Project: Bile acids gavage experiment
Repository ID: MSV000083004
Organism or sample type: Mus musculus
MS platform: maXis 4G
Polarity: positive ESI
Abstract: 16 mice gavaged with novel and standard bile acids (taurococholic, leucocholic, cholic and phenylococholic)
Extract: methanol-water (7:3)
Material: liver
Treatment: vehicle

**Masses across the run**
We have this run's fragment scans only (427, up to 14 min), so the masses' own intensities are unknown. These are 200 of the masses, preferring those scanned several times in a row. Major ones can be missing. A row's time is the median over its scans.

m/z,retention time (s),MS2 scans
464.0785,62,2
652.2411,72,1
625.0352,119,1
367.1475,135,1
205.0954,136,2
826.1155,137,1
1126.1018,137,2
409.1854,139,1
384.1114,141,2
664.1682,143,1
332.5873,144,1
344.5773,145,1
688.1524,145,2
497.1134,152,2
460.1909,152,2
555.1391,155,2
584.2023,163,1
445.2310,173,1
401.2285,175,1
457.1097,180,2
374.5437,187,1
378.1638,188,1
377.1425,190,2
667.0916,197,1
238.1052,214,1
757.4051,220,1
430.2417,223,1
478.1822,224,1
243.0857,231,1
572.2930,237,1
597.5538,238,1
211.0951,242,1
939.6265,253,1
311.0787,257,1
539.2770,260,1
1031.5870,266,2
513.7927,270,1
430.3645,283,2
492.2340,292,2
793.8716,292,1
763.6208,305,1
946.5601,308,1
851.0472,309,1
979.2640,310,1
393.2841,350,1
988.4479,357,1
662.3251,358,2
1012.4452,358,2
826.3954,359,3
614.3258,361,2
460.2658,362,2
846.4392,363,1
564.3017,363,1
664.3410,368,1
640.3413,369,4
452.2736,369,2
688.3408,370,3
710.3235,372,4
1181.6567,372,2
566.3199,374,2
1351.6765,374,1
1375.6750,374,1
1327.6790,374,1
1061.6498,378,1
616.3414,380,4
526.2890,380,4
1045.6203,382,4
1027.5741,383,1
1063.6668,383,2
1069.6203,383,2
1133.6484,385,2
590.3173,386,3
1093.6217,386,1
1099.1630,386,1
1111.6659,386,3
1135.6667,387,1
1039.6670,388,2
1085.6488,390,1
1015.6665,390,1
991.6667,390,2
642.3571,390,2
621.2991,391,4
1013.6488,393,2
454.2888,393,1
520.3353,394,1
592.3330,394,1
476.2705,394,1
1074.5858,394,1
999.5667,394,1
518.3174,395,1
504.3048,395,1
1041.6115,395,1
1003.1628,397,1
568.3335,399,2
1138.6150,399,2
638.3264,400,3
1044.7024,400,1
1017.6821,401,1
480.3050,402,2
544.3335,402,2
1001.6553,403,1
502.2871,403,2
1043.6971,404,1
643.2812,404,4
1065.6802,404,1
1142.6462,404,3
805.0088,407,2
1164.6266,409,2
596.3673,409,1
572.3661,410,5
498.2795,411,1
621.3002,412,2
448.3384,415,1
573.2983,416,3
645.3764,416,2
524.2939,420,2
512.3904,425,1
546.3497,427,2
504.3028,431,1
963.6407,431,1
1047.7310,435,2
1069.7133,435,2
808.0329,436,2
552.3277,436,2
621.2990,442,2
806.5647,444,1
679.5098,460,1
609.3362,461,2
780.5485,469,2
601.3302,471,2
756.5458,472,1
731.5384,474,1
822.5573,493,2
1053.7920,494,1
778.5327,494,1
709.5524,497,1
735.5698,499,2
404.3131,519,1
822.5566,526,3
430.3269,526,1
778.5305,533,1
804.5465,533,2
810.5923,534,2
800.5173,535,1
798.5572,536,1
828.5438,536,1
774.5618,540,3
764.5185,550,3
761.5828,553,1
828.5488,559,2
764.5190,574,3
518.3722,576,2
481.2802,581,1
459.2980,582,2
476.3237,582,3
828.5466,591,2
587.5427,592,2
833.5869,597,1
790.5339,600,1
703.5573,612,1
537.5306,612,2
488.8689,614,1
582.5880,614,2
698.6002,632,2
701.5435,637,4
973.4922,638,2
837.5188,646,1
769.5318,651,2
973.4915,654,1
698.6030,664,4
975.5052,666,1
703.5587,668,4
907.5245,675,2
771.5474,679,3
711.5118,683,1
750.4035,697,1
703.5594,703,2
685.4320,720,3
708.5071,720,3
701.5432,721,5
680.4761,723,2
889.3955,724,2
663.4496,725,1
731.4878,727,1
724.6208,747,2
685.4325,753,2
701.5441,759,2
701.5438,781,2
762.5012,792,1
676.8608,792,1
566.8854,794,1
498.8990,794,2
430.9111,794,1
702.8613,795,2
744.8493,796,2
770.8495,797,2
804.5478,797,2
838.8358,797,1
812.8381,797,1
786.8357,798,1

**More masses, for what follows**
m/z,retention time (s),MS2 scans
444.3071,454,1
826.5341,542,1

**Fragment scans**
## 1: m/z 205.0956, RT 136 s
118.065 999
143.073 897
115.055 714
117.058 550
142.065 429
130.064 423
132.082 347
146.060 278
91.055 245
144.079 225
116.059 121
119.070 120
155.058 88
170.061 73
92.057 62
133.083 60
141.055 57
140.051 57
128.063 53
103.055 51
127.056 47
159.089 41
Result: [M+H]+, C11H12N2O2, NC(Cc1c[nH]c2ccccc12)C(=O)O, Tryptophan [level 2].
Peak assignments:
91.055 C7H7+ (loss of C4H6N2O2)
103.055 C8H7+ (loss of C3H6N2O2)
115.055 C9H7+ (loss of C2H6N2O2)
118.065 C8H8N+ (*c1c[nH]c2ccccc12)
142.065 C10H8N+ (loss of CH5NO2)
143.073 C10H9N+•
146.060 C9H8NO+ (loss of C2H5NO)

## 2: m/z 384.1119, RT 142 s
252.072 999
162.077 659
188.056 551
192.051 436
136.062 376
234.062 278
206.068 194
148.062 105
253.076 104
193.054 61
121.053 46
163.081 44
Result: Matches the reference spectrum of S-N6-succinyladenosine. Formula C14H17N5O8, ion [M+H]+, structure O=C(O)CC(Nc1ncnc2c1ncn2C1OC(CO)C(O)C1O)C(=O)O. (Nucleosides, nucleotides, and analogues / Purine nucleosides).
Peak assignments:
136.062 C5H6N5+ protonated adenine
148.062 C6H6N5+
162.077 C7H8N5+
188.056 C8H6N5O+ (loss of C6H12O7)
206.068 C8H8N5O2+ (loss of C6H10O6)
234.062 C9H8N5O3+ (loss of C5H10O5)

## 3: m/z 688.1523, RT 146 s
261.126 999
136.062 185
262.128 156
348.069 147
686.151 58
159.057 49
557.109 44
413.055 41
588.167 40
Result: Best structure, with high confidence: 3'-Dephosphocoenzyme A, CC(C)(COP(=O)(O)OP(=O)(O)OCC1OC(n2cnc3c(N)ncnc32)C(O)C1O)C(O)C(=O)NCCC(=O)NCCS (C21H35N7O13P2S, [M+H]+). Likely class: Purine nucleotides.
Peak assignments:
136.062 C5H6N5+ protonated adenine
588.167 C19H36N5O10P2S+ (loss of C2N2O3)
Chance of each structure for C21H35N7O13P2S [M+H]+:
3'-Dephosphocoenzyme A, CC(C)(COP(=O)(O)OP(=O)(O)OCC1OC(n2cnc3c(N)ncnc32)C(O)C1O)C(O)C(=O)NCCC(=O)NCCS: 94%
none of these: 6%

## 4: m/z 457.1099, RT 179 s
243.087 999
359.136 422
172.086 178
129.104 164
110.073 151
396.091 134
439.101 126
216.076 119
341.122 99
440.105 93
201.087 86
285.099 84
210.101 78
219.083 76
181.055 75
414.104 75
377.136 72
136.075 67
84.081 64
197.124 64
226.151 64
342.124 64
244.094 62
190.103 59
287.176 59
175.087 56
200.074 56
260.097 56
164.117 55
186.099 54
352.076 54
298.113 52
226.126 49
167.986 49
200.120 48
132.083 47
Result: Likely flavin mononucleotide, Cc1cc2nc3c(O)nc(=O)nc-3n(CC(O)C(O)C(O)COP(=O)(O)O)c2cc1C (C17H21N4O9P, [M+H]+). Likely class: Pteridines and derivatives.
Peak assignments:
84.081 C5H10N+
136.075 C8H10NO+
164.117 C9H14N3+
172.086 C10H10N3+
201.087 C8H13N2O4+
216.076 C11H10N3O2+
285.099 C12H18N2O4P+ (loss of C5H4N2O5)
359.136 C17H19N4O5+ (*CC(O)C(O)C(O)Cn1c2nc(=O)nc(O)c-2nc2cc(C)c(C)cc21)
414.104 C16H21N3O8P+ (loss of HNCO)
439.101 C17H20N4O8P+ (loss of H2O)
Chance of each structure for C17H21N4O9P [M+H]+:
flavin mononucleotide, Cc1cc2nc3c(O)nc(=O)nc-3n(CC(O)C(O)C(O)COP(=O)(O)O)c2cc1C: 78%
Cc1cc2nc3c(=O)[nH]c(=O)nc-3n(CC(O)C(O)C(CO)OP(=O)(O)O)c2cc1C: 6%
Cc1ccc2c(nc3c(=O)[nH]c(=O)nc-3n2CC(O)C(O)C(O)COP(=O)(O)O)c1C: 5%
Cc1cc2nc3c(=O)[nH]c(=O)nc-3n(CC(O)C(OP(=O)(O)O)C(O)CO)c2cc1C: 4%
Cc1cc2nc3c(=O)n(P(=O)(O)O)c(=O)nc-3n(CC(O)C(O)C(O)CO)c2cc1C: 3%
none of these: 4%

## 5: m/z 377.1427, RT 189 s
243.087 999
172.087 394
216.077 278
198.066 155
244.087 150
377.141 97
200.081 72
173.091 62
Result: Tentative: Riboflavin (C17H20N4O6, [M+H]+), Cc1cc2nc3c(=O)[nH]c(=O)nc-3n(CC(O)C(O)C(O)CO)c2cc1C, or a close isomer.
Peak assignments:
172.087 C10H10N3+
198.066 C11H8N3O+ (loss of C6H13NO5)
200.081 C11H10N3O+ (loss of C6H11NO5)
216.077 C11H10N3O2+ (loss of C6H11NO4)
243.087 C12H11N4O2+ (loss of C5H10O4)
244.087 C16H10N3+
377.141 C17H21N4O6+ precursor

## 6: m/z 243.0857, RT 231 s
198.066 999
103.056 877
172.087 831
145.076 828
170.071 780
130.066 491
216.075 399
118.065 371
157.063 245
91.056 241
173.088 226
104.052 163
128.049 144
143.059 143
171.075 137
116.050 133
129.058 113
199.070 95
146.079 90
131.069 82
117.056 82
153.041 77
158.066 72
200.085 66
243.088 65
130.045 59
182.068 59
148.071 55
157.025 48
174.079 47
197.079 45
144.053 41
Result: [M+H]+ of lumichrome (C12H10N4O2); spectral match. Cc1cc2nc3[nH]c(=O)[nH]c(=O)c3nc2cc1C.
Peak assignments:
116.050 C8H6N+ (loss of C4H5N3O2)
118.065 C8H8N+ (loss of C4H3N3O2)
128.049 C9H6N+ (loss of C3H5N3O2)
143.059 C9H7N2+ (loss of C3H4N2O2)
145.076 C9H9N2+ (loss of C3H2N2O2)
153.041 C5H5N4O2+ (loss of C7H6)
157.063 C9H7N3+•
170.071 C10H8N3+ (loss of C2H3NO2)
172.087 C10H10N3+ (loss of C2HNO2)
198.066 C11H8N3O+ (loss of CH3NO)
243.088 C12H11N4O2+ precursor

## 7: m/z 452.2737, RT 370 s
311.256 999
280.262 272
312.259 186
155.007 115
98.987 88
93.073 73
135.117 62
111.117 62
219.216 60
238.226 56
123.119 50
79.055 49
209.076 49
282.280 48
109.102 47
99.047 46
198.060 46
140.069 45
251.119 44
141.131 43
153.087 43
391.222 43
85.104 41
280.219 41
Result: Lipid: LPE 16:1 (C21H42NO7P, [M+H]+).
Peak assignments:
79.055 C6H7+
109.102 C8H13+
111.117 C8H15+
135.117 C10H15+
280.262 C18H34NO+ (loss of C3H9O6P)
282.280 C18H36NO+ (loss of C3H7O6P)

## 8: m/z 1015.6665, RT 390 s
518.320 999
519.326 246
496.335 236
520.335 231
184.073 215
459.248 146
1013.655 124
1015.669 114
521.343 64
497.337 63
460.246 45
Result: Tentatively the lipid LPC 17:1 (C25H50NO7P, [2M+H]+). This ion alone may not settle the call.

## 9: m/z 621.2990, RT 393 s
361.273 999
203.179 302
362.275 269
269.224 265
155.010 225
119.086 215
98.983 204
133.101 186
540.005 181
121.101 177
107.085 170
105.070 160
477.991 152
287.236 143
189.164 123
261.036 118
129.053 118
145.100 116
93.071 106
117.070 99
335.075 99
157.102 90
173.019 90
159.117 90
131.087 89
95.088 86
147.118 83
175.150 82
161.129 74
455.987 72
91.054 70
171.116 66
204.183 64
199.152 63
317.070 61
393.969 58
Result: Tentatively the lipid LPI 20:4 (C29H49O12P, [M+H]+).
Peak assignments:
91.054 C7H7+
93.071 C7H9+
105.070 C8H9+
107.085 C8H11+
117.070 C9H9+
119.086 C9H11+
121.101 C9H13+
133.101 C10H13+
145.100 C11H13+
155.010 C3H8O5P+
159.117 C12H15+
171.116 C13H15+
189.164 C14H21+
203.179 C15H23+
261.036 C6H14O9P+
287.236 C20H31O+
335.075 C16H15O8+
361.273 C23H37O3+

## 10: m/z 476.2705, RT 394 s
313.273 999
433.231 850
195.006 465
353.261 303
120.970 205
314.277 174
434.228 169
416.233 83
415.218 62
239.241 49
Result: Level 3: C21H44NO7P | [M+Na]+ | LPE 16:0 or isomer.
Peak assignments:
313.273 C19H37O3+ (loss of C2H7NNaO4P)
433.231 C19H39NaO7P+ (loss of C2H5N)

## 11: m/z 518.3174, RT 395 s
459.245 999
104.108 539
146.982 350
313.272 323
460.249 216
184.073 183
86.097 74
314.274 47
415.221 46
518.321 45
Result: C24H50NO7P, [M+Na]+: LPC 16:0 or an isomer (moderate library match).
Peak assignments:
86.097 C5H12N+
104.108 C5H14NO+
146.982 C2H5NaO4P+
415.221 C19H37NaO6P+ (loss of C5H13NO)
459.245 C21H41NaO7P+ (loss of C3H9N)
518.321 C24H50NNaO7P+ precursor

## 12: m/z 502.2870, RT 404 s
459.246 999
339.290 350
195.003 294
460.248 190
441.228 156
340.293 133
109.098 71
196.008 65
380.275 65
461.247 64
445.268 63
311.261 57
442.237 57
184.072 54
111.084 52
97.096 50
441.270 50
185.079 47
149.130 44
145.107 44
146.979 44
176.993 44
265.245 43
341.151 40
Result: Level 3: C23H46NO7P | [M+Na]+ | LPE 18:1 or isomer. Class: lysophosphatidylethanolamine.
Peak assignments:
195.003 C3H9NaO6P+
339.290 C21H39O3+ (loss of C2H7NNaO4P)
459.246 C21H41NaO7P+ (loss of C2H5N)

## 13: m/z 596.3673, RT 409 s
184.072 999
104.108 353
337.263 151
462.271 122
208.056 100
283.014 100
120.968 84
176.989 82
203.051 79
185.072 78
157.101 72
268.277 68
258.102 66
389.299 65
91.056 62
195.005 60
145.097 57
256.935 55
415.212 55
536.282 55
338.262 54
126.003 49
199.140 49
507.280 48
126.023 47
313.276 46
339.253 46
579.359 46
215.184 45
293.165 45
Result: LPC 24:6, C32H54NO7P, [M+H]+; lysophosphatidylcholine by its class-specific fragments.
Peak assignments:
120.968 C2H2O4P+
157.101 C12H13+
195.005 C5H8O6P+
339.253 C20H35O4+

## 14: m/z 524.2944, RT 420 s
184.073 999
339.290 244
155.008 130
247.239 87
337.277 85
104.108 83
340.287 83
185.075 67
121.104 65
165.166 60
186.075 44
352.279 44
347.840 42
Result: [M+H]+ of LPS 18:1, C24H46NO9P.
Peak assignments:
104.108 C5H14NO+
339.290 C21H39O3+ (loss of C3H8NO6P)

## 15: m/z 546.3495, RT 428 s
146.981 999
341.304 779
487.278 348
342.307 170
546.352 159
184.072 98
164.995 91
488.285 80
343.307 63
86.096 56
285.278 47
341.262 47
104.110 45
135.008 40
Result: Likely the lipid LPC 18:0 (C26H54NO7P, [M+Na]+).
Peak assignments:
86.096 C5H12N+
146.981 C2H5NaO4P+
285.278 C18H37O2+
341.304 C21H41O3+
487.278 C23H45NaO7P+ (loss of C3H9N)
546.352 C26H54NNaO7P+ precursor

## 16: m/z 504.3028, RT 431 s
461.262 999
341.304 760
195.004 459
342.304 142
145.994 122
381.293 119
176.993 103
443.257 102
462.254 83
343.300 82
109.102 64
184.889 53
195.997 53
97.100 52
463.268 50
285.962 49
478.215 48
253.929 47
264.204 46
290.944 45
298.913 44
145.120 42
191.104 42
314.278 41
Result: Tentatively the lipid LPE 18:0 (C23H48NO7P, [M+Na]+). This scan alone may not settle the call.
Peak assignments:
109.102 C8H13+
176.993 C3H7NaO5P+
341.304 C21H41O3+ (loss of C2H7NNaO4P)
461.262 C21H43NaO7P+ (loss of C2H5N)

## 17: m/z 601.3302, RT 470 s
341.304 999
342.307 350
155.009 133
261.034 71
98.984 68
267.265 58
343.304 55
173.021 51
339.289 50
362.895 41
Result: Likely the lipid LPI 18:0 (C27H53O12P, [M+H]+). This scan alone may not settle the call.
Peak assignments:
98.984 H4O4P+
155.009 C3H8O5P+
173.021 C3H10O6P+
339.289 C21H39O3+
341.304 C21H41O3+

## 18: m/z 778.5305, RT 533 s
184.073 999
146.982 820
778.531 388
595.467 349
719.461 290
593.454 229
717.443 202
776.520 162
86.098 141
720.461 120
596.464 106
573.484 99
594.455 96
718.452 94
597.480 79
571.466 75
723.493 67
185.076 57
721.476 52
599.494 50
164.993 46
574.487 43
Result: [M+H]+ of PC 36:6, C44H76NO8P.
Peak assignments:
573.484 C37H65O4+
595.467 C32H68O7P+ (loss of C12H9NO)
719.461 C41H68O8P+ (loss of C3H9N)
720.461 C40H67NO8P+ (loss of C4H10)
721.476 C41H70O8P+ (loss of C3H7N)
723.493 C41H72O8P+ (loss of C3H5N)
778.531 C44H77NO8P+ precursor

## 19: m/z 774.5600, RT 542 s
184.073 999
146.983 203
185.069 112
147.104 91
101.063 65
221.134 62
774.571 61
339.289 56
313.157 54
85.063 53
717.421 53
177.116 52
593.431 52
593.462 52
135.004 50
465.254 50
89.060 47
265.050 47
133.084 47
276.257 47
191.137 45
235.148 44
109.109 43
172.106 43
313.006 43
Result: Likely the lipid PC 34:2;O (C42H80NO9P, [M+H]+).
Peak assignments:
235.148 C18H19+
339.289 C21H39O3+
774.571 C42H81NO9P+ precursor

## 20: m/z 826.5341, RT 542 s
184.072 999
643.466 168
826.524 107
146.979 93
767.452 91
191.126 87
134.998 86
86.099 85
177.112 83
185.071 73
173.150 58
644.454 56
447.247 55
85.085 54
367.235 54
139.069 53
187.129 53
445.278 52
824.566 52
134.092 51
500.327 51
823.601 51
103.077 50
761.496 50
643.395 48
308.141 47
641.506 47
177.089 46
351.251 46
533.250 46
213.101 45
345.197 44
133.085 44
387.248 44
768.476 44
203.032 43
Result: Likely the lipid PC 40:10 (C48H76NO8P, [M+H]+).
Peak assignments:
203.032 C4H12O7P+
308.141 C16H23NO3P+
351.251 C21H35O4+
500.327 C30H47NO3P+
641.506 C41H70O3P+ (loss of C7H7NO5)

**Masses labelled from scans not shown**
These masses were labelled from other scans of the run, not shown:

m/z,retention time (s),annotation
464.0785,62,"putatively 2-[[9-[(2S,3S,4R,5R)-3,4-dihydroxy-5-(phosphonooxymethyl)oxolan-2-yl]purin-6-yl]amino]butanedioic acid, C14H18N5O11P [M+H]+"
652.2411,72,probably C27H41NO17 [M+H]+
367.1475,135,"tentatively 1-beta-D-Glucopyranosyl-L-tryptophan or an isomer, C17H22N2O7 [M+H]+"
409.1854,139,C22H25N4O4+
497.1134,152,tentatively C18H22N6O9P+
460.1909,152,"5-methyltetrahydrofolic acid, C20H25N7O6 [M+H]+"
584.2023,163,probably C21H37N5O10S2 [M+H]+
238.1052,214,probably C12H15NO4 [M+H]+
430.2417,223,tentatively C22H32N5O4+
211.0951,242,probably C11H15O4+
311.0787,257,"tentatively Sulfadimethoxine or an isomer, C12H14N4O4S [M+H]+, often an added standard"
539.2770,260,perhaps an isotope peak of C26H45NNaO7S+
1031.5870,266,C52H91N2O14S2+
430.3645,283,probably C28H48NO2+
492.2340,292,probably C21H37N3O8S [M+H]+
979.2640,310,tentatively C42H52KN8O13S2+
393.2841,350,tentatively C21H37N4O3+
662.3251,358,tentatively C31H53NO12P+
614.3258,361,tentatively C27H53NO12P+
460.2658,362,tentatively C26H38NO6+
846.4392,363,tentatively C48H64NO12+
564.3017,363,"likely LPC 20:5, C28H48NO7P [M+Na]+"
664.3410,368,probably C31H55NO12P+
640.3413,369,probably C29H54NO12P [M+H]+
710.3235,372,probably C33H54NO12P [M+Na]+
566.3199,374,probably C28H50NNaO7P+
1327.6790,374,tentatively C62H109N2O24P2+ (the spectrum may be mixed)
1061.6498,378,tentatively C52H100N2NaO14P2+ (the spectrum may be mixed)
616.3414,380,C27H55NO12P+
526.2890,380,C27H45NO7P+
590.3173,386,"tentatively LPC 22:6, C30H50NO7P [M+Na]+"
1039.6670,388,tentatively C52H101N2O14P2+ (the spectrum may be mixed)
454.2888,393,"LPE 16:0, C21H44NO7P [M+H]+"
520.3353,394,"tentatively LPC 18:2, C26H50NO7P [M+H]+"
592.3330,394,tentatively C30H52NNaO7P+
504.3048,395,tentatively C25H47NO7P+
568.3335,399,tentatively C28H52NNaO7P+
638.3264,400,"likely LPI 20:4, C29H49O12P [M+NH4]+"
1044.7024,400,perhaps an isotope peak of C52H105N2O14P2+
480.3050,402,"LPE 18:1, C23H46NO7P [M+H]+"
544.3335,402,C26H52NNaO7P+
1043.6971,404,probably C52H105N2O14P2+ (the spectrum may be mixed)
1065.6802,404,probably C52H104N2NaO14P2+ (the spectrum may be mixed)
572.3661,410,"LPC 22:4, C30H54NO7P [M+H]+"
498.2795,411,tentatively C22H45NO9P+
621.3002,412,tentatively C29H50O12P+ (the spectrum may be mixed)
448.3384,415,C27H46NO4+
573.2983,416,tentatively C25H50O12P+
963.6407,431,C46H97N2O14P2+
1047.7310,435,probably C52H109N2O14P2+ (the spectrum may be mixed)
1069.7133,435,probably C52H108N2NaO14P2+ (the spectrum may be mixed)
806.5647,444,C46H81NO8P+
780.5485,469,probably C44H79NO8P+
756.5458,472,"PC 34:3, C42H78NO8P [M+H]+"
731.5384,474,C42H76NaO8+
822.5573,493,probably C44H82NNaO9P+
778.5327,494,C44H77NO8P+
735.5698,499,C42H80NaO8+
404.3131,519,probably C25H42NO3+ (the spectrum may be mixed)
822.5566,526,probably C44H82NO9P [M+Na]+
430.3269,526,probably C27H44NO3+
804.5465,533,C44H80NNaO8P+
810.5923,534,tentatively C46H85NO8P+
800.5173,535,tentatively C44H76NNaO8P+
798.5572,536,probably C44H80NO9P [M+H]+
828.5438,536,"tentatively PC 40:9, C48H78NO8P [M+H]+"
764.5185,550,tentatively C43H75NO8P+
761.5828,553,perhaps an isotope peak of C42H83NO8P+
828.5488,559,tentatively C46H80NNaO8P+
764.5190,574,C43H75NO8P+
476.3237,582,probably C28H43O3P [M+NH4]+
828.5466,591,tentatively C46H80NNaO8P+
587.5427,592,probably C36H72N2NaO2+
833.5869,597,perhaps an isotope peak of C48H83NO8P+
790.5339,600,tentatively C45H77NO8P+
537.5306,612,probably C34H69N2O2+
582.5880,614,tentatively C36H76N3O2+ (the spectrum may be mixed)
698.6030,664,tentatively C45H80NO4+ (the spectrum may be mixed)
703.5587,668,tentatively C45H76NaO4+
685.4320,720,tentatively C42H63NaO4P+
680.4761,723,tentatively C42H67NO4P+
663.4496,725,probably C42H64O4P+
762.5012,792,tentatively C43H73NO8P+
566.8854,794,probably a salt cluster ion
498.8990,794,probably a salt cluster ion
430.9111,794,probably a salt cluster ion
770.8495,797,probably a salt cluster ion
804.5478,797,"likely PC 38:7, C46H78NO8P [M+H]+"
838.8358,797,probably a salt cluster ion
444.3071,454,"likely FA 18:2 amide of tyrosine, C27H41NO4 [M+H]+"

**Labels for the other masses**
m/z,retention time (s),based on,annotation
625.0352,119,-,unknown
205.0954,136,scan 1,"putatively Tryptophan, C11H12N2O2 [M+H]+"
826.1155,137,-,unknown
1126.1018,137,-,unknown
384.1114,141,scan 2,"putatively S-N6-succinyladenosine, C14H17N5O8 [M+H]+"
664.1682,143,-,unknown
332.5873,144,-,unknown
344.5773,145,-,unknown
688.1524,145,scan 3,"3'-Dephosphocoenzyme A, C21H35N7O13P2S [M+H]+"
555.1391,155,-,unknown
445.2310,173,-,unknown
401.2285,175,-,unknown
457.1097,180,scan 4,"likely flavin mononucleotide, C17H21N4O9P [M+H]+"
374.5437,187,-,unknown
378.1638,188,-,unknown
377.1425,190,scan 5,"tentatively Riboflavin or an isomer, C17H20N4O6 [M+H]+"
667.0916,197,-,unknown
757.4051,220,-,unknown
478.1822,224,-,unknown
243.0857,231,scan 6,"putatively lumichrome, C12H10N4O2 [M+H]+"
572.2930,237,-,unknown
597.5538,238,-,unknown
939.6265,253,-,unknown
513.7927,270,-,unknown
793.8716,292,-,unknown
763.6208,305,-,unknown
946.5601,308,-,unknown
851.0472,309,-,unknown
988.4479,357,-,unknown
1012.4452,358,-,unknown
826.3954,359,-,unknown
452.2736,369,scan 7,"LPE 16:1, C21H42NO7P [M+H]+"
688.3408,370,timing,probably [M+H]+ of the molecule that gives 710.3235 (C33H54NO12P)
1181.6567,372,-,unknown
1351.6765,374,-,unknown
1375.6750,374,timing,probably [2M+H]+ of the molecule that gives 710.3235 (C33H54NO12P)
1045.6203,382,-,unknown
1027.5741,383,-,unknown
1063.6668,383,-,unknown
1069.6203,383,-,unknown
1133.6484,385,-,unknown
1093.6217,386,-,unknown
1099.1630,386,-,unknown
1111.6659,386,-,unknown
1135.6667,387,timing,probably [2M+H]+ of the molecule that gives 590.3173 (tentatively LPC 22:6)
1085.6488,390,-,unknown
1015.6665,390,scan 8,"tentatively LPC 17:1, C25H50NO7P [2M+H]+"
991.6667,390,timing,probably [2M+H]+ of the molecule that gives 518.3174 (tentatively LPC 16:0 or an isomer)
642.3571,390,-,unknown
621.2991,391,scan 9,"tentatively LPI 20:4, C29H49O12P [M+H]+"
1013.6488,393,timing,probably [2M+Na]+ of the molecule that gives 518.3174 (tentatively LPC 16:0 or an isomer)
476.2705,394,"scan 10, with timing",probably [M+Na]+ of the molecule that gives 454.2888 (LPE 16:0)
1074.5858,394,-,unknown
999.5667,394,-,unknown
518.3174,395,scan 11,"tentatively LPC 16:0 or an isomer, C24H50NO7P [M+Na]+"
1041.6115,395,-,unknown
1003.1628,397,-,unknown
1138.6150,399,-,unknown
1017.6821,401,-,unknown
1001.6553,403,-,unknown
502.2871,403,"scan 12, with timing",probably [M+Na]+ of the molecule that gives 480.3050 (LPE 18:1)
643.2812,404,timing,probably [M+Na]+ of the molecule that gives 638.3264 (likely LPI 20:4)
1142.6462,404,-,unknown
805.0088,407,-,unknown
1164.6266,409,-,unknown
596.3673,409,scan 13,"LPC 24:6, C32H54NO7P [M+H]+"
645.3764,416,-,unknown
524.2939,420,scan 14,"LPS 18:1, C24H46NO9P [M+H]+"
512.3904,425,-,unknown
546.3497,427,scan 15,"likely LPC 18:0, C26H54NO7P [M+Na]+"
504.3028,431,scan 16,"tentatively LPE 18:0, C23H48NO7P [M+Na]+"
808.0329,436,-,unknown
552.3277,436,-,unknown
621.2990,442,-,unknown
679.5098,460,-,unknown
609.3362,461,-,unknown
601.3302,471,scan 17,"likely LPI 18:0, C27H53O12P [M+H]+"
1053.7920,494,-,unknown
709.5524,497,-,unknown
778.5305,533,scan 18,"PC 36:6, C44H76NO8P [M+H]+"
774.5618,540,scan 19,"likely PC 34:2;O, C42H80NO9P [M+H]+"
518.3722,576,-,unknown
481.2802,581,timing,probably [M+Na]+ of the molecule that gives 476.3237 (C28H43O3P)
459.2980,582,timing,probably [M+H]+ of the molecule that gives 476.3237 (C28H43O3P)
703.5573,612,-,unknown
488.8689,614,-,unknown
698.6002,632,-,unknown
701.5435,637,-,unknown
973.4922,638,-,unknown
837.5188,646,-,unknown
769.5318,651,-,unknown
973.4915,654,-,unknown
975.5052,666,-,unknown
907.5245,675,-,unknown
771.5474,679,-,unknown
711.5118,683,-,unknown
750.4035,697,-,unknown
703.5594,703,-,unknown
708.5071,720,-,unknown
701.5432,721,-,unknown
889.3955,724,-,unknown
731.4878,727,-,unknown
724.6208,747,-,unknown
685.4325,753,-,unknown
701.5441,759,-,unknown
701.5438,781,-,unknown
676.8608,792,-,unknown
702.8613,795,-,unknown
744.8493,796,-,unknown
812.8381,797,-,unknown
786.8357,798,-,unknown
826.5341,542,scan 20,"likely PC 40:10, C48H76NO8P [M+H]+"

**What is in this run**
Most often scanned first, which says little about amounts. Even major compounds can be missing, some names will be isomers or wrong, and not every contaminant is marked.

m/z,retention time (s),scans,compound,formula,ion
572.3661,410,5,LPC 22:4,C30H54NO7P,[M+H]+
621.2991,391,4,tentatively LPI 20:4,C29H49O12P,[M+H]+
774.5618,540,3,likely PC 34:2;O,C42H80NO9P,[M+H]+
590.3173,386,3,tentatively LPC 22:6,C30H50NO7P,[M+Na]+
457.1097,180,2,likely flavin mononucleotide,C17H21N4O9P,[M+H]+
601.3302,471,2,likely LPI 18:0,C27H53O12P,[M+H]+
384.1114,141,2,putatively S-N6-succinyladenosine,C14H17N5O8,[M+H]+
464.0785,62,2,"putatively 2-[[9-[(2S,3S,4R,5R)-3,4-dihydroxy-5-(phosphonooxymethyl)oxolan-2-yl]purin-6-yl]amino]butanedioic acid",C14H18N5O11P,[M+H]+
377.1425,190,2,tentatively Riboflavin or an isomer,C17H20N4O6,[M+H]+
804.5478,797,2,likely PC 38:7,C46H78NO8P,[M+H]+
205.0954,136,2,putatively Tryptophan,C11H12N2O2,[M+H]+
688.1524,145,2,3'-Dephosphocoenzyme A,C21H35N7O13P2S,[M+H]+
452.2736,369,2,LPE 16:1,C21H42NO7P,[M+H]+
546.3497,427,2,likely LPC 18:0,C26H54NO7P,[M+Na]+
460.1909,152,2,5-methyltetrahydrofolic acid,C20H25N7O6,[M+H]+
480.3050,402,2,LPE 18:1,C23H46NO7P,[M+H]+
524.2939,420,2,LPS 18:1,C24H46NO9P,[M+H]+
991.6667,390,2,tentatively LPC 16:0 or an isomer,C24H50NO7P,probably [2M+H]+
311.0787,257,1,"tentatively Sulfadimethoxine or an isomer, often an added standard",C12H14N4O4S,[M+H]+
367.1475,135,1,tentatively 1-beta-D-Glucopyranosyl-L-tryptophan or an isomer,C17H22N2O7,[M+H]+
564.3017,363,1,likely LPC 20:5,C28H48NO7P,[M+Na]+
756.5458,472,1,PC 34:3,C42H78NO8P,[M+H]+
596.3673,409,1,LPC 24:6,C32H54NO7P,[M+H]+
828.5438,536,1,tentatively PC 40:9,C48H78NO8P,[M+H]+
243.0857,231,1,putatively lumichrome,C12H10N4O2,[M+H]+
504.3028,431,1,tentatively LPE 18:0,C23H48NO7P,[M+Na]+
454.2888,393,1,LPE 16:0,C21H44NO7P,[M+H]+
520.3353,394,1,tentatively LPC 18:2,C26H50NO7P,[M+H]+
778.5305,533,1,PC 36:6,C44H76NO8P,[M+H]+
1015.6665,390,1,tentatively LPC 17:1,C25H50NO7P,[2M+H]+
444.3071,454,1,likely FA 18:2 amide of tyrosine,C27H41NO4,[M+H]+
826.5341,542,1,likely PC 40:10,C48H76NO8P,[M+H]+